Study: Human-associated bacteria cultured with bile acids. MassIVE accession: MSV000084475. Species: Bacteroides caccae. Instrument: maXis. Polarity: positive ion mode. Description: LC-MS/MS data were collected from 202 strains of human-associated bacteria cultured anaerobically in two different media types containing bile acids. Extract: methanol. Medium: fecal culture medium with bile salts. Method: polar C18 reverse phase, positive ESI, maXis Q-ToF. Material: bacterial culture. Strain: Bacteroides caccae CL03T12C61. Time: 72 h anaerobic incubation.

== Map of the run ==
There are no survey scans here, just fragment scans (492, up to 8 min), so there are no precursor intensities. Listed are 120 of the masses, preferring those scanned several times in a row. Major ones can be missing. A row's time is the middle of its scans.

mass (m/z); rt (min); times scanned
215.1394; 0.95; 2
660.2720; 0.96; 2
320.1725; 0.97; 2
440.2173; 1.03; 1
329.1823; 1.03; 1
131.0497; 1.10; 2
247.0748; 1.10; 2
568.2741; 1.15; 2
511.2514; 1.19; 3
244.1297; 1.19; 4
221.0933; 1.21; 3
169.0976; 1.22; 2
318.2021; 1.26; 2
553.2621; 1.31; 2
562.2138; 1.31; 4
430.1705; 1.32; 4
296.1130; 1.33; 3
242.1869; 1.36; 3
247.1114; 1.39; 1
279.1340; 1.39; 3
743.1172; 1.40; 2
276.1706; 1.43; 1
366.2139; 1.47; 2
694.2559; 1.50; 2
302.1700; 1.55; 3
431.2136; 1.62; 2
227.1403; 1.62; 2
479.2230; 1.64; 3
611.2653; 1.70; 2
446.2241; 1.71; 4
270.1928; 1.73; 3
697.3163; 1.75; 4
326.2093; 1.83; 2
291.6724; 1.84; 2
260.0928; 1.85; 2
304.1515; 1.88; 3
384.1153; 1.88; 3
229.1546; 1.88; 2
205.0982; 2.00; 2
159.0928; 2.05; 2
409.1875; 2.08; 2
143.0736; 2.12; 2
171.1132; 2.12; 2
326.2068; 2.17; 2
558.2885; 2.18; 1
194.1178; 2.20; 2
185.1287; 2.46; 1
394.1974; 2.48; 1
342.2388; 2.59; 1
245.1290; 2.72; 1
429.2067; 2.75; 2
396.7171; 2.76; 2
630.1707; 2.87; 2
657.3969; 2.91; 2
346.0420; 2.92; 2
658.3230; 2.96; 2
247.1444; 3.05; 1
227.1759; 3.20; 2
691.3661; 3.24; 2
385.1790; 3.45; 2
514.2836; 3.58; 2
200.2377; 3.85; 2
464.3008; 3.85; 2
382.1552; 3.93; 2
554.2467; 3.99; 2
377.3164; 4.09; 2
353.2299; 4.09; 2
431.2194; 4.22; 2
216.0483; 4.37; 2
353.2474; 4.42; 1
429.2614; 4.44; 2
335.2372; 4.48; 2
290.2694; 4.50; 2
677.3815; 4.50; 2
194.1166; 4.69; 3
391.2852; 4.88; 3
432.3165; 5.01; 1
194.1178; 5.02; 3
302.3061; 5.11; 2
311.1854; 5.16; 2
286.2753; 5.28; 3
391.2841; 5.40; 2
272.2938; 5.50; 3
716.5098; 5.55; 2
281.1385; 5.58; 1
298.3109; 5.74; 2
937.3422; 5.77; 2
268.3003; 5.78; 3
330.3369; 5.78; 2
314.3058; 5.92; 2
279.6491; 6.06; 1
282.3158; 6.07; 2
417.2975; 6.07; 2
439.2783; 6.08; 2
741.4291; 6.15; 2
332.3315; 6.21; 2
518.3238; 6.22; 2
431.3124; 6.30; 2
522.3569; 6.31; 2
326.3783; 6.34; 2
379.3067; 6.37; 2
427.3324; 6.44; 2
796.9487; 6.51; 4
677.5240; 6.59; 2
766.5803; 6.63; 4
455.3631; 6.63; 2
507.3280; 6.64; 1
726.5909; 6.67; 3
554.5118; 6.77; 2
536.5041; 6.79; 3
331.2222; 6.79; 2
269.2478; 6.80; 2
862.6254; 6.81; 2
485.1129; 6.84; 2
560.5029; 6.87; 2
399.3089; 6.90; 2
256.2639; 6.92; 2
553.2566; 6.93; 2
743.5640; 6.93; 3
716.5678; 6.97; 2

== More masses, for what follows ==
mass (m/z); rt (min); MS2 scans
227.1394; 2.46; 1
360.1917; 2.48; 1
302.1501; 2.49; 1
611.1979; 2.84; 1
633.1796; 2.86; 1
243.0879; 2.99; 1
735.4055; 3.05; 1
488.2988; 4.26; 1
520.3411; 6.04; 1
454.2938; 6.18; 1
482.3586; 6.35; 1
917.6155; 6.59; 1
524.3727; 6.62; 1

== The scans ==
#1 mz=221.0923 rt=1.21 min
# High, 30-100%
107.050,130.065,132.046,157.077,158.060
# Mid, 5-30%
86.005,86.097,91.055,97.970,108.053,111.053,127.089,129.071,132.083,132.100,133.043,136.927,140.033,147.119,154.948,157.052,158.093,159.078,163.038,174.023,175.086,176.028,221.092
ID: Tentatively Oxindolylalanine, NC(CC1C(=O)Nc2ccccc21)C(=O)O (C11H12N2O3, [M+H]+). Confidence 0.52.
Structure candidates for C11H12N2O3 [M+H]+, most likely first:
- Oxindolylalanine, NC(CC1C(=O)Nc2ccccc21)C(=O)O: 0.52
- none of these: 0.48
Assigned peaks:
- 221.092 precursor
- 158.060 C10H8NO+ loss of CH5NO2
- 157.077 C10H9N2+ loss of CH2O2 + H2O
- 132.046 C8H6NO+ loss of C3H7NO2
- 130.065 C9H8N+ loss of C2H5NO3
- 129.071 C10H9+ loss of CH4N2O3
- 107.050 C7H7O+ loss of C4H6N2O2
- 91.055 C7H7+ loss of C4H6N2O3

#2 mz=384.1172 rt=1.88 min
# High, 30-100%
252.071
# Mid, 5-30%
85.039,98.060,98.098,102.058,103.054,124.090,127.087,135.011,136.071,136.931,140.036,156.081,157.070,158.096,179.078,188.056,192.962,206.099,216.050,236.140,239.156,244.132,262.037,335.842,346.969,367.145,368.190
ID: Tentatively S-N6-succinyladenosine, O=C(O)CC(Nc1ncnc2c1ncn2C1OC(CO)C(O)C1O)C(=O)O (C14H17N5O8, [M+H]+). A better scan would help confirm this. Confidence 0.68.
Structure candidates for C14H17N5O8 [M+H]+, most likely first:
- S-N6-succinyladenosine, O=C(O)CC(Nc1ncnc2c1ncn2C1OC(CO)C(O)C1O)C(=O)O: 0.68
- none of these: 0.32
Assigned peaks:
- 262.037 C12H8NO6+ loss of C2H10N4O2
- 252.071 C8H14NO8+ loss of C6H4N4
- 236.140 C12H18N3O2+ loss of C2N2O6
- 216.050 C8H10NO6+ loss of C6H8N4O2
- 188.056 C7H10NO5+ loss of C7H8N4O3
- 179.078 C4H11N4O4+
- 158.096 C11H12N+
- 156.081 C11H10N+
- 136.071 C3H10N3O3+
- 127.087 C6H11N2O+
- 103.054 C8H7+
- 98.060 C5H8NO+
- 85.039 C3H5N2O+

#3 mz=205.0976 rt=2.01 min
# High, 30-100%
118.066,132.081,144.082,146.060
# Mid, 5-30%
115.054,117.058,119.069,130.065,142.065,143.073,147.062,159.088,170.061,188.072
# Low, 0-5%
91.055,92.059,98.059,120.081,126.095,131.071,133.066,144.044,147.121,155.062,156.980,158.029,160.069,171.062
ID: C11H12N2O2, seen as [M+H]+. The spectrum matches Tryptophan, NC(Cc1c[nH]c2ccccc12)C(=O)O (MSI level 2). Belongs to Organoheterocyclic compounds > Indoles and derivatives.
Assigned peaks:
- 170.061 C11H8NO+ loss of H2O + NH3
- 146.060 C9H8NO+ loss of C2H5NO
- 143.073 C10H9N+•
- 142.065 C10H8N+ loss of CH5NO2
- 132.081 C9H10N+ loss of C2H3NO2
- 130.065 C9H8N+ indolylmethyl (quinolinium)
- 118.066 C8H8N+ loss of C3H5NO2
- 117.058 C8H7N+•
- 115.054 C9H7+ loss of C2H6N2O2
- 91.055 C7H7+ loss of C4H6N2O2

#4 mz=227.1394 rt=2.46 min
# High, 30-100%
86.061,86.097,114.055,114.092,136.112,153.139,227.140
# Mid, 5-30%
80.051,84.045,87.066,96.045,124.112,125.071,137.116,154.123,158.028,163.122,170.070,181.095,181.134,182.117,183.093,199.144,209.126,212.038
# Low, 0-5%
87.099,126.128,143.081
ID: C11H18N2O3, [M+H]+: cyclo(L-Leu-L-4-Hyp) or an isomer (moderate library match). O=C1C(CC(C)C)NC(=O)C2CC(O)CN12. (Organic acids and derivatives > Carboxylic acids and derivatives).
Assigned peaks:
- 227.140 precursor
- 199.144 C10H19N2O2+ loss of CO
- 182.117 C10H16NO2+ loss of CH3NO
- 181.134 C10H17N2O+ loss of CH2O2
- 154.123 C9H16NO+ loss of C2H3NO2
- 153.139 C9H17N2+ loss of C2H2O3
- 143.081 C6H11N2O2+ loss of C5H8O
- 136.112 C9H14N+ loss of C2H5NO3
- 124.112 C8H14N+ loss of C3H5NO3
- 114.092 C6H12NO+ loss of C5H7NO2
- 114.055 C5H8NO2+ loss of C6H11NO
- 86.097 C5H12N+ loss of C6H7NO3
- 86.061 C4H8NO+ loss of C7H11NO2

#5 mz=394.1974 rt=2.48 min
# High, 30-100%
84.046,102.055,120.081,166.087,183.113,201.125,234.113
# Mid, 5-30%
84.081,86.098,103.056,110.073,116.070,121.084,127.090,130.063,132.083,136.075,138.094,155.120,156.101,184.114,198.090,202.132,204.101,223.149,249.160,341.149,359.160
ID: [M+H]+ of C19H27N3O6. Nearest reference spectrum Glu-Val-Phe, c1cccc(CC(NC(=O)C(NC(=O)C(N)CCC(=O)O)C(C)C)C(=O)O)c1; the fit is partial, so an isomer is as likely. Compound class: Organic Polymers / Polypeptides.
Assigned peaks:
- 201.125 C9H17N2O3+ loss of C10H11NO3
- 183.113 C9H15N2O2+
- 166.087 C9H12NO2+
- 136.075 C8H10NO+
- 120.081 C8H10N+
- 116.070 C5H10NO2+
- 102.055 C4H8NO2+
- 84.081 C5H10N+

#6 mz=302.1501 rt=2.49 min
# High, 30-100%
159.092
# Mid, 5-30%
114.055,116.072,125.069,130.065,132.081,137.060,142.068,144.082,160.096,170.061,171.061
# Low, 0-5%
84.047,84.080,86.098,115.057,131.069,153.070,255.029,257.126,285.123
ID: [M+H]+ of C16H19N3O3; probably trp-pro, NC(Cc1c[nH]c2ccccc12)C(=O)N1CCCC1C(=O)O or a near isomer. Confidence 0.82. Likely class: Carboxylic acids and derivatives.
Assigned peaks:
- 170.061 C11H8NO+ loss of C5H12N2O2
- 159.092 C10H11N2+ loss of C6H9NO3
- 144.082 C10H10N+ loss of C6H10N2O3
- 137.060 C8H9O2+ loss of C8H11N3O
- 132.081 C9H10N+ loss of C7H10N2O3
- 130.065 C9H8N+ loss of C7H12N2O3
- 114.055 C5H8NO2+ loss of C11H12N2O

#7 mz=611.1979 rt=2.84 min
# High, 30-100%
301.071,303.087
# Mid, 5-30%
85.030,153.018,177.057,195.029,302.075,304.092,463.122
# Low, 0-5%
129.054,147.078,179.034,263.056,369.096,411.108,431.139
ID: [M+H]+ of C28H34O15; probably Hesperidin, COc1ccc(C2CC(=O)c3c(O)cc(OC4OC(COC5OC(C)C(O)C(O)C5O)C(O)C(O)C4O)cc3O2)cc1O or a near isomer. Confidence 0.87. Likely class: Flavonoids.
Structure candidates for C28H34O15 [M+H]+, most likely first:
- Hesperidin, COc1ccc(C2CC(=O)c3c(O)cc(OC4OC(COC5OC(C)C(O)C(O)C5O)C(O)C(O)C4O)cc3O2)cc1O: 0.42
- Neohesperidin, COc1ccc(C2CC(=O)c3c(O)cc(OC4OC(CO)C(O)C(O)C4OC4OC(C)C(O)C(O)C4O)cc3O2)cc1O: 0.11
- none of these: 0.47
Assigned peaks:
- 463.122 C22H23O11+ loss of C6H12O4
- 303.087 C16H15O6+
- 301.071 C16H13O6+
- 195.029 C9H7O5+
- 153.018 C7H5O4+

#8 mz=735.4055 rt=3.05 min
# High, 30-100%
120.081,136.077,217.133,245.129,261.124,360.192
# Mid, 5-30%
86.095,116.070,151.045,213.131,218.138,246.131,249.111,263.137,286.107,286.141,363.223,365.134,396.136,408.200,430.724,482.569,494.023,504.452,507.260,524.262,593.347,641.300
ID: Tentatively CC(C)CC(N)C(=O)NC(C(=O)NC(Cc1ccc(O)cc1)C(=O)N1CCCC1C(=O)NC(Cc1ccccc1)C(=O)N1CCCC1C(=O)O)C(C)C or a related isomer (C39H54N6O8, [M+H]+). Confidence 0.51. Likely class: Polypeptides. A better scan would help confirm this.
Structure candidates for C39H54N6O8 [M+H]+, most likely first:
- CC(C)CC(N)C(=O)NC(C(=O)NC(Cc1ccc(O)cc1)C(=O)N1CCCC1C(=O)NC(Cc1ccccc1)C(=O)N1CCCC1C(=O)O)C(C)C: 0.31
- none of these: 0.69
Assigned peaks:
- 507.260 C28H35N4O5+
- 396.136 C24H18N3O3+
- 363.223 C15H31N4O6+
- 360.192 C19H26N3O4+
- 286.141 C12H20N3O5+
- 261.124 C14H17N2O3+
- 249.111 C10H13N6O2+
- 245.129 C14H17N2O2+
- 120.081 C8H10N+

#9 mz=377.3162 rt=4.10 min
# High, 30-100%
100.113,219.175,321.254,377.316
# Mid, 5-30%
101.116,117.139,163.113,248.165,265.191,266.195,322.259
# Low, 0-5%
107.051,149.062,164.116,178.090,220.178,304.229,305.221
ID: Likely CC(C)(C)c1cc(CCC(=O)NCCCCCCN)cc(C(C)(C)C)c1O (C23H40N2O2, [M+H]+). Confidence 0.79. Likely class: Benzene and substituted derivatives.
Structure candidates for C23H40N2O2 [M+H]+, most likely first:
- CC(C)(C)c1cc(CCC(=O)NCCCCCCN)cc(C(C)(C)C)c1O: 0.79
- none of these: 0.21
Assigned peaks:
- 377.316 precursor
- 321.254 C19H33N2O2+ loss of C4H8
- 304.229 C19H30NO2+ loss of C4H11N
- 265.191 C15H25N2O2+ loss of C8H16
- 248.165 C15H22NO2+ loss of C8H19N
- 219.175 C15H23O+ loss of C8H18N2O
- 163.113 C11H15O+
- 117.139 C6H17N2+
- 100.113 C6H14N+

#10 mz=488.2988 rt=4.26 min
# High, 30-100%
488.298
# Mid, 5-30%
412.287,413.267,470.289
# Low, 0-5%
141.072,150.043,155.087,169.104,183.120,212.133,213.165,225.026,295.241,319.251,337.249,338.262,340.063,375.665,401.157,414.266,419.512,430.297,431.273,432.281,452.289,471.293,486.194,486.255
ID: Tentatively glycocholic acid, CC(CCC(=O)NCC(=O)O)C1CCC2C3C(O)CC4CC(O)CCC4(C)C3CC(O)C12C or a related isomer (C26H43NO6, [M+Na]+). Confidence 0.56. Likely class: Steroids and steroid derivatives.
Assigned peaks:
- 488.298 precursor
- 470.289 C26H41NNaO5+ loss of H2O
- 430.297 C26H40NO4+
- 414.266 C25H36NO4+
- 413.267 C24H38NaO4+ loss of C2H5NO2
- 412.287 C26H38NO3+
- 338.262 C24H34O+•
- 337.249 C22H34NaO+ loss of C4H9NO5
- 213.165 C16H21+
- 155.087 C12H11+

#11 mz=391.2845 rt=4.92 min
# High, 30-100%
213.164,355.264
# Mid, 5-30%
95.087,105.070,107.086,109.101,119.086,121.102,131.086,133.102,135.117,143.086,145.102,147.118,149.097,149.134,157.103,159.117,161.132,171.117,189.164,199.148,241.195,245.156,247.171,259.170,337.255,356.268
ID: [M+H-H2O]+, C24H40O5, C1CC(O)CC2CC(O)C3C(CC(O)C4(C)C(C(C)CCC(=O)O)CCC34)C12C, cholic acid [level 2] The isomer Cygnocholic acid (CC(CCC(=O)O)C1CC(O)C2C3C(O)CC4CC(O)CCC4(C)C3CCC12C) fits about as well. (Lipids and lipid-like molecules > Steroids and steroid derivatives).
Assigned peaks:
- 355.264 C24H35O2+ loss of 2 H2O
- 337.255 C24H33O+ loss of 3 H2O
- 259.170 C17H23O2+ loss of C7H16O2
- 247.171 C16H23O2+ loss of C8H16O2
- 245.156 C16H21O2+ loss of C8H18O2
- 241.195 C18H25+ loss of C6H14O4
- 213.164 C16H21+ loss of C8H18O4
- 199.148 C15H19+ loss of C9H20O4
- 189.164 C14H21+
- 171.117 C13H15+
- 161.132 C12H17+
- 159.117 C12H15+
- 149.134 C11H17+
- 149.097 C10H13O+
- 147.118 C11H15+
- 145.102 C11H13+
- 143.086 C11H11+
- 135.117 C10H15+
- 133.102 C10H13+
- 131.086 C10H11+
- 121.102 C9H13+
- 119.086 C9H11+
- 107.086 C8H11+
- 105.070 C8H9+

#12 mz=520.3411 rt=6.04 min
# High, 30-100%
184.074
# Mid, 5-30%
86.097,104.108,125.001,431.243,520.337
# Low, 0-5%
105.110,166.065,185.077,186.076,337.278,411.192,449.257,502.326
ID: [M+H]+ of LPC 18:2, C26H50NO7P (rule-based lipid annotation).
Assigned peaks:
- 520.337 precursor
- 184.074 C5H15NO4P+
- 125.001 C2H6O4P+
- 104.108 C5H14NO+
- 86.097 C5H12N+

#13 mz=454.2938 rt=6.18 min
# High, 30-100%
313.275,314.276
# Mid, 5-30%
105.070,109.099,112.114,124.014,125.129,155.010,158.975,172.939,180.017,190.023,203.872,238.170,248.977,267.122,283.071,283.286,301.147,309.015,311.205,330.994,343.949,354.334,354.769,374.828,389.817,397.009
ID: LPE 16:0, C21H44NO7P, [M+H]+; lysophosphatidylethanolamine by its class-specific fragments.
Assigned peaks:
- 313.275 C19H37O3+ loss of C2H8NO4P
- 155.010 C3H8O5P+
- 105.070 C8H9+

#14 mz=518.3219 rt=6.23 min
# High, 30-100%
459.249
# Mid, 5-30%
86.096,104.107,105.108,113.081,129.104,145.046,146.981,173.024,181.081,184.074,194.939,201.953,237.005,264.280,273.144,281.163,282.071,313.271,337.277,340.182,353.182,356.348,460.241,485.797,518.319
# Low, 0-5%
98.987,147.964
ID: Likely the lipid LPC 16:0 (C24H50NO7P, [M+Na]+). Confidence 0.88.
Assigned peaks:
- 518.319 precursor
- 459.249 C21H41NaO7P+ loss of C3H9N
- 282.071 C7H18NNaO7P+
- 104.107 C5H14NO+
- 86.096 C5H12N+

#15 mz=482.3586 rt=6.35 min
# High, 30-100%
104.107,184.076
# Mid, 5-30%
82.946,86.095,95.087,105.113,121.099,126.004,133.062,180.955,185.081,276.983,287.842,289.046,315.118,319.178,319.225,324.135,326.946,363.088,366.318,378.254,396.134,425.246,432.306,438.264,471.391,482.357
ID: Likely the lipid LPC O-16:0 (C24H52NO6P, [M+H]+). A better scan would help confirm this. Confidence 0.83.
Assigned peaks:
- 482.357 precursor
- 104.107 C5H14NO+

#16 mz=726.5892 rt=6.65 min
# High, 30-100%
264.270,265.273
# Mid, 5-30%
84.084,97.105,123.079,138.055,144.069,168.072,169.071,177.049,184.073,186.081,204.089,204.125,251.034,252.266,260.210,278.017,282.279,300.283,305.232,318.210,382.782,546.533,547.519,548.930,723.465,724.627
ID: Level 3: HexCer 18:1;O2/18:1 | C42H79NO8 | [M+H]+.
Assigned peaks:
- 305.232 C16H33O5+
- 282.279 C18H36NO+
- 264.270 C18H34N+
- 204.125 C9H18NO4+
- 169.071 C5H13O6+
- 138.055 C7H8NO2+

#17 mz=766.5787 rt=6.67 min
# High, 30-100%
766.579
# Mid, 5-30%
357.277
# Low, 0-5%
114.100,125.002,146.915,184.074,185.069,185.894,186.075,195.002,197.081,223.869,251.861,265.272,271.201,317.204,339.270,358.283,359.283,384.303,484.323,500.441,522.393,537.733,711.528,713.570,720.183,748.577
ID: [M+H]+ of PC O-36:5, C44H80NO7P (rule-based lipid annotation). Sum composition; the individual chains are not resolved.
Assigned peaks:
- 766.579 precursor
- 522.393 C27H57NO6P+
- 484.323 C26H47NO5P+
- 339.270 C24H35O+
- 197.081 C10H13O4+
- 185.069 C8H11NO4+•
- 184.074 C5H15NO4P+

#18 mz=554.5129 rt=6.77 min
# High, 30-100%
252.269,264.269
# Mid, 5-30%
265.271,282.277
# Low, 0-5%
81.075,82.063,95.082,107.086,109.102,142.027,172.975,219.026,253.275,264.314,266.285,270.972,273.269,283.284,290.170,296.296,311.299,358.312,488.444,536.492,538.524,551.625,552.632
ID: Tentatively the lipid Cer 34:1;O3 (C34H67NO4, [M+H]+). A better scan would help confirm this. Confidence 0.69.
Assigned peaks:
- 264.269 C18H34N+
- 252.269 C17H34N+

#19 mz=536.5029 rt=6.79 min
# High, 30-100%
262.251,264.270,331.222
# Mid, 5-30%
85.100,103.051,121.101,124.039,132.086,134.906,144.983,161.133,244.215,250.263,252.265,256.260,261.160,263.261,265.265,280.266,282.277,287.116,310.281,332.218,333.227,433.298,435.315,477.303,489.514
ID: Elutes with scan 18, and together they fit one molecule, C34H67NO4, as [M+H]+ there and [M+H-H2O]+ here. From this scan alone: ceramide; Cer 18:1;O2/16:1; C34H65NO3; [M+H]+.
Assigned peaks:
- 264.270 C18H34N+
- 161.133 C12H17+
- 124.039 C6H6NO2+
- 121.101 C9H13+

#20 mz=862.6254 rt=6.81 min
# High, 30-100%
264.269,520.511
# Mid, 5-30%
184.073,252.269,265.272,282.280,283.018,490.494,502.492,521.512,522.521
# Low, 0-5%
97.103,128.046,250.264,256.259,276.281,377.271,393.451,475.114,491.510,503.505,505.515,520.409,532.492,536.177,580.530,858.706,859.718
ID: Tentative: Hex2Cer 18:1;O2/16:0 (C46H87NO13, [M+H]+). Belongs to dihexosylceramide.
Assigned peaks:
- 520.511 C34H66NO2+
- 282.280 C18H36NO+
- 264.269 C18H34N+
- 252.269 C17H34N+

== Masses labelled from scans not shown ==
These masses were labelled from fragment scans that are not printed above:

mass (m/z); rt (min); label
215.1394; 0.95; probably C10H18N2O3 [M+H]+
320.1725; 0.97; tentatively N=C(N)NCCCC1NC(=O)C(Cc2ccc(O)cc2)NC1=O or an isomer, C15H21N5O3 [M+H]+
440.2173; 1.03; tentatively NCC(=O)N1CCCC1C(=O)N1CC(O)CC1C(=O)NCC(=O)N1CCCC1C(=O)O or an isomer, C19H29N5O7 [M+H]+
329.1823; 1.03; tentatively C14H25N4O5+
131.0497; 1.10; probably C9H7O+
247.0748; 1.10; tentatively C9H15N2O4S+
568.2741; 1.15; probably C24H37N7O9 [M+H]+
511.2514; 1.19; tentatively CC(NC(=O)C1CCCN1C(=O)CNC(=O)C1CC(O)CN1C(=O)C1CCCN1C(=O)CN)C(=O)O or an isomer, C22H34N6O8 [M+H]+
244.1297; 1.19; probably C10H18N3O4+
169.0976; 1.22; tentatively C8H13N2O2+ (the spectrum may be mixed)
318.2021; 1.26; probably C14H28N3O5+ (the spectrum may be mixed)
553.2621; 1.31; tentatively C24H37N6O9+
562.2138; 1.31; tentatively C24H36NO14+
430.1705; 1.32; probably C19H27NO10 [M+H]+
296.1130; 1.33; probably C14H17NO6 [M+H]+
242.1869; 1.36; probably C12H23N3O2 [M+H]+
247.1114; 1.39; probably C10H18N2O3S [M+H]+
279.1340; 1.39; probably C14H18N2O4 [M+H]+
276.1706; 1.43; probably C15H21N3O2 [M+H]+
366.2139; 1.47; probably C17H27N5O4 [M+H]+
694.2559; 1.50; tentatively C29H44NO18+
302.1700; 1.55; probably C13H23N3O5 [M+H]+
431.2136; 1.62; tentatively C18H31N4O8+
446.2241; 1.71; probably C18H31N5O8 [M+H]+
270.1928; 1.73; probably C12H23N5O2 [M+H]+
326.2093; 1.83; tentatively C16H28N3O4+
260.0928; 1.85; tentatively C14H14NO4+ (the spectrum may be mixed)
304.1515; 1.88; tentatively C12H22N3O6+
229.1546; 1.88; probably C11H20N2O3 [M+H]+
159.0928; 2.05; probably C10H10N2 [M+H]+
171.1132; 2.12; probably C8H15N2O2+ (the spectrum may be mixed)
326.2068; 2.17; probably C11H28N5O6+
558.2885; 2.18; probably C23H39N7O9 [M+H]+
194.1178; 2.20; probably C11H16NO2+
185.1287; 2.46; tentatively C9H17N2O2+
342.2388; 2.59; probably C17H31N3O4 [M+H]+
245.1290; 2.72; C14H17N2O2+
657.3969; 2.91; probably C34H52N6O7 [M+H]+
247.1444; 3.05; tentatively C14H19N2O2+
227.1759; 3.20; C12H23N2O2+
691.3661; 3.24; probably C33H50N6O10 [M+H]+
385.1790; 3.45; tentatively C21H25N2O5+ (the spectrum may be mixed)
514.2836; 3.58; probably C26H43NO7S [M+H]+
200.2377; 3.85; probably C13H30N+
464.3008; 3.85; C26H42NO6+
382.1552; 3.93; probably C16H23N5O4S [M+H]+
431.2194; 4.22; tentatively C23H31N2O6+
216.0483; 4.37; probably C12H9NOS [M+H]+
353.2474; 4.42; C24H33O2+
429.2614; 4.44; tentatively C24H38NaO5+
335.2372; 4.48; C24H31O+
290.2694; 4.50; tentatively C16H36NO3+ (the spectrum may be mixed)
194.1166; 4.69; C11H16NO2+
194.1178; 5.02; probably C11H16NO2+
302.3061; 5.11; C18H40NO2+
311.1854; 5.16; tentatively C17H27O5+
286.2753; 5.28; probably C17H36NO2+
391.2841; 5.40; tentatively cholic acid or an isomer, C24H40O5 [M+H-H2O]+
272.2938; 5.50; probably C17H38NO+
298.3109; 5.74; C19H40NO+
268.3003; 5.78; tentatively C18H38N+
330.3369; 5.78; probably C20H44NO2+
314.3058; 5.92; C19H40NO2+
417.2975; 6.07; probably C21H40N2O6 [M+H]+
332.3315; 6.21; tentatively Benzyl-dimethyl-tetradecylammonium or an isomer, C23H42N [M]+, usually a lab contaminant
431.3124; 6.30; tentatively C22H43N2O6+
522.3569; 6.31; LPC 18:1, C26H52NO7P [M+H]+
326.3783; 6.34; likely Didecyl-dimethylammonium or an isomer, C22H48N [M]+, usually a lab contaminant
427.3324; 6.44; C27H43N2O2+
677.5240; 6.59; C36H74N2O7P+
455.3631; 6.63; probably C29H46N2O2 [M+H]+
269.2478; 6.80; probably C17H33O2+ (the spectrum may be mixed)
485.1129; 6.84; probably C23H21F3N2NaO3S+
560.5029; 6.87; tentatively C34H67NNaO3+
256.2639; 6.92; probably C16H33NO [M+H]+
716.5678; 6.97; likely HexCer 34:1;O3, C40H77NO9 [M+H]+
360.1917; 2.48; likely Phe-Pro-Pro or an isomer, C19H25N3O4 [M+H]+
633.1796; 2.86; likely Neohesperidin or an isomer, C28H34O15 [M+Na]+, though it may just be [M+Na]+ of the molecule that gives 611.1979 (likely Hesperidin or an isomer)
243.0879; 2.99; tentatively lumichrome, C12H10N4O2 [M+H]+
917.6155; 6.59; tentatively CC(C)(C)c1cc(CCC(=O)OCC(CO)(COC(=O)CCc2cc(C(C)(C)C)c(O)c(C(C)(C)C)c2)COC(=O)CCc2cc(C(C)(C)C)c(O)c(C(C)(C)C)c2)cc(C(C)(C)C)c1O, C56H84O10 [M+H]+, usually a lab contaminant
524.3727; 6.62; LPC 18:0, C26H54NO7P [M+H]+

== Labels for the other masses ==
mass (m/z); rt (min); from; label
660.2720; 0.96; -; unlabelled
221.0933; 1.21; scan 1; tentatively Oxindolylalanine, C11H12N2O3 [M+H]+
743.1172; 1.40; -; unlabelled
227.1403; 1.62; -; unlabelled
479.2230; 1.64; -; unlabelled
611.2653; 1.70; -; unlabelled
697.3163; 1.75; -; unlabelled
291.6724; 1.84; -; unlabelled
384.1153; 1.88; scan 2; tentatively S-N6-succinyladenosine, C14H17N5O8 [M+H]+
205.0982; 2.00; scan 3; putatively Tryptophan, C11H12N2O2 [M+H]+
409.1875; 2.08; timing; probably [2M+H]+ of the molecule that gives 205.0982 (putatively Tryptophan)
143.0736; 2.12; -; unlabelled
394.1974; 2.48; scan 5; tentatively Glu-Val-Phe or an isomer, C19H27N3O6 [M+H]+
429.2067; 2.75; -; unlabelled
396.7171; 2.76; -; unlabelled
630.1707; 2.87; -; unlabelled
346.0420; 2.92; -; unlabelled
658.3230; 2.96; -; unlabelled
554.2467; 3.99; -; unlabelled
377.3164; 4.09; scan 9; likely CC(C)(C)c1cc(CCC(=O)NCCCCCCN)cc(C(C)(C)C)c1O, C23H40N2O2 [M+H]+, usually a lab contaminant
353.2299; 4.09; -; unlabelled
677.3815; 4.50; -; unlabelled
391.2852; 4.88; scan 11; putatively cholic acid or an isomer, C24H40O5 [M+H-H2O]+
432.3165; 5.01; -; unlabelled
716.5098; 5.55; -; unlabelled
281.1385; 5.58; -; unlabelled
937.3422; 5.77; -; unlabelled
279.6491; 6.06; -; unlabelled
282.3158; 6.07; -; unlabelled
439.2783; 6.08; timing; probably [M+Na]+ of the molecule that gives 417.2975 (C21H40N2O6)
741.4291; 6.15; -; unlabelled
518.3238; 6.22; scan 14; likely LPC 16:0, C24H50NO7P [M+Na]+
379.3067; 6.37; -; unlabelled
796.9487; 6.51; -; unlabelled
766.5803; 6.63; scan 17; PC O-36:5, C44H80NO7P [M+H]+
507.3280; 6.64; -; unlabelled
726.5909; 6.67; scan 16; HexCer 18:1;O2/18:1, C42H79NO8 [M+H]+
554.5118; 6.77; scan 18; tentatively Cer 34:1;O3, C34H67NO4 [M+H]+
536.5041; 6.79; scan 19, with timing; Cer 18:1;O2/16:1, C34H65NO3 [M+H]+, though it may just be [M+H-H2O]+ of the molecule that gives 554.5118 (tentatively Cer 34:1;O3)
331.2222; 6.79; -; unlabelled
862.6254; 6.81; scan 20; tentatively Hex2Cer 18:1;O2/16:0 or an isomer, C46H87NO13 [M+H]+
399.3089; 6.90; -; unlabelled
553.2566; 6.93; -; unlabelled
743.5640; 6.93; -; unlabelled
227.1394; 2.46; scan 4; tentatively cyclo(L-Leu-L-4-Hyp) or an isomer, C11H18N2O3 [M+H]+
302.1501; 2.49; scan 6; likely trp-pro or an isomer, C16H19N3O3 [M+H]+
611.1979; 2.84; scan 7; likely Hesperidin or an isomer, C28H34O15 [M+H]+
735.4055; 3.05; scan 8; tentatively CC(C)CC(N)C(=O)NC(C(=O)NC(Cc1ccc(O)cc1)C(=O)N1CCCC1C(=O)NC(Cc1ccccc1)C(=O)N1CCCC1C(=O)O)C(C)C or an isomer, C39H54N6O8 [M+H]+
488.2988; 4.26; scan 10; tentatively glycocholic acid or an isomer, C26H43NO6 [M+Na]+
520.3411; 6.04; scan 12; LPC 18:2, C26H50NO7P [M+H]+
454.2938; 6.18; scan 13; LPE 16:0, C21H44NO7P [M+H]+
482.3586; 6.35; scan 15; likely LPC O-16:0, C24H52NO6P [M+H]+

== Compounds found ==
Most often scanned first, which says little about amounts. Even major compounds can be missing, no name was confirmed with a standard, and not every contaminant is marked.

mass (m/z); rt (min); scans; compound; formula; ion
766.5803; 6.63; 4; PC O-36:5; C44H80NO7P; [M+H]+
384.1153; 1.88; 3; tentatively S-N6-succinyladenosine; C14H17N5O8; [M+H]+
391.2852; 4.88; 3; putatively cholic acid or an isomer; C24H40O5; [M+H-H2O]+
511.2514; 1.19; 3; tentatively CC(NC(=O)C1CCCN1C(=O)CNC(=O)C1CC(O)CN1C(=O)C1CCCN1C(=O)CN)C(=O)O or an isomer; C22H34N6O8; [M+H]+
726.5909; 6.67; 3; HexCer 18:1;O2/18:1; C42H79NO8; [M+H]+
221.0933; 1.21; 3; tentatively Oxindolylalanine; C11H12N2O3; [M+H]+
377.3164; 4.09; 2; likely CC(C)(C)c1cc(CCC(=O)NCCCCCCN)cc(C(C)(C)C)c1O, usually a lab contaminant; C23H40N2O2; [M+H]+
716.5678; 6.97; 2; likely HexCer 34:1;O3; C40H77NO9; [M+H]+
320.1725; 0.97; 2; tentatively N=C(N)NCCCC1NC(=O)C(Cc2ccc(O)cc2)NC1=O or an isomer; C15H21N5O3; [M+H]+
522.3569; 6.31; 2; LPC 18:1; C26H52NO7P; [M+H]+
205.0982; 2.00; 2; putatively Tryptophan; C11H12N2O2; [M+H]+
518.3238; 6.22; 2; likely LPC 16:0; C24H50NO7P; [M+Na]+
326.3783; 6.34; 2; likely Didecyl-dimethylammonium or an isomer, usually a lab contaminant; C22H48N; [M]+
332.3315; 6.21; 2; tentatively Benzyl-dimethyl-tetradecylammonium or an isomer, usually a lab contaminant; C23H42N; [M]+
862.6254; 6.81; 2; tentatively Hex2Cer 18:1;O2/16:0 or an isomer; C46H87NO13; [M+H]+
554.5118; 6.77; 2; tentatively Cer 34:1;O3; C34H67NO4; [M+H]+
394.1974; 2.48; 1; tentatively Glu-Val-Phe or an isomer; C19H27N3O6; [M+H]+
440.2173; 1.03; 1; tentatively NCC(=O)N1CCCC1C(=O)N1CC(O)CC1C(=O)NCC(=O)N1CCCC1C(=O)O or an isomer; C19H29N5O7; [M+H]+
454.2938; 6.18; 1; LPE 16:0; C21H44NO7P; [M+H]+
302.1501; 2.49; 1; likely trp-pro or an isomer; C16H19N3O3; [M+H]+
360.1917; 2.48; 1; likely Phe-Pro-Pro or an isomer; C19H25N3O4; [M+H]+
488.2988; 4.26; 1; tentatively glycocholic acid or an isomer; C26H43NO6; [M+Na]+
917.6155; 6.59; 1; tentatively CC(C)(C)c1cc(CCC(=O)OCC(CO)(COC(=O)CCc2cc(C(C)(C)C)c(O)c(C(C)(C)C)c2)COC(=O)CCc2cc(C(C)(C)C)c(O)c(C(C)(C)C)c2)cc(C(C)(C)C)c1O, usually a lab contaminant; C56H84O10; [M+H]+
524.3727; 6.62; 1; LPC 18:0; C26H54NO7P; [M+H]+
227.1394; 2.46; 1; tentatively cyclo(L-Leu-L-4-Hyp) or an isomer; C11H18N2O3; [M+H]+
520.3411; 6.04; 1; LPC 18:2; C26H50NO7P; [M+H]+
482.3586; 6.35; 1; likely LPC O-16:0; C24H52NO6P; [M+H]+
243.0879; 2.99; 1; tentatively lumichrome; C12H10N4O2; [M+H]+
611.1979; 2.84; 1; likely Hesperidin or an isomer; C28H34O15; [M+H]+
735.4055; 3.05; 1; tentatively CC(C)CC(N)C(=O)NC(C(=O)NC(Cc1ccc(O)cc1)C(=O)N1CCCC1C(=O)NC(Cc1ccccc1)C(=O)N1CCCC1C(=O)O)C(C)C or an isomer; C39H54N6O8; [M+H]+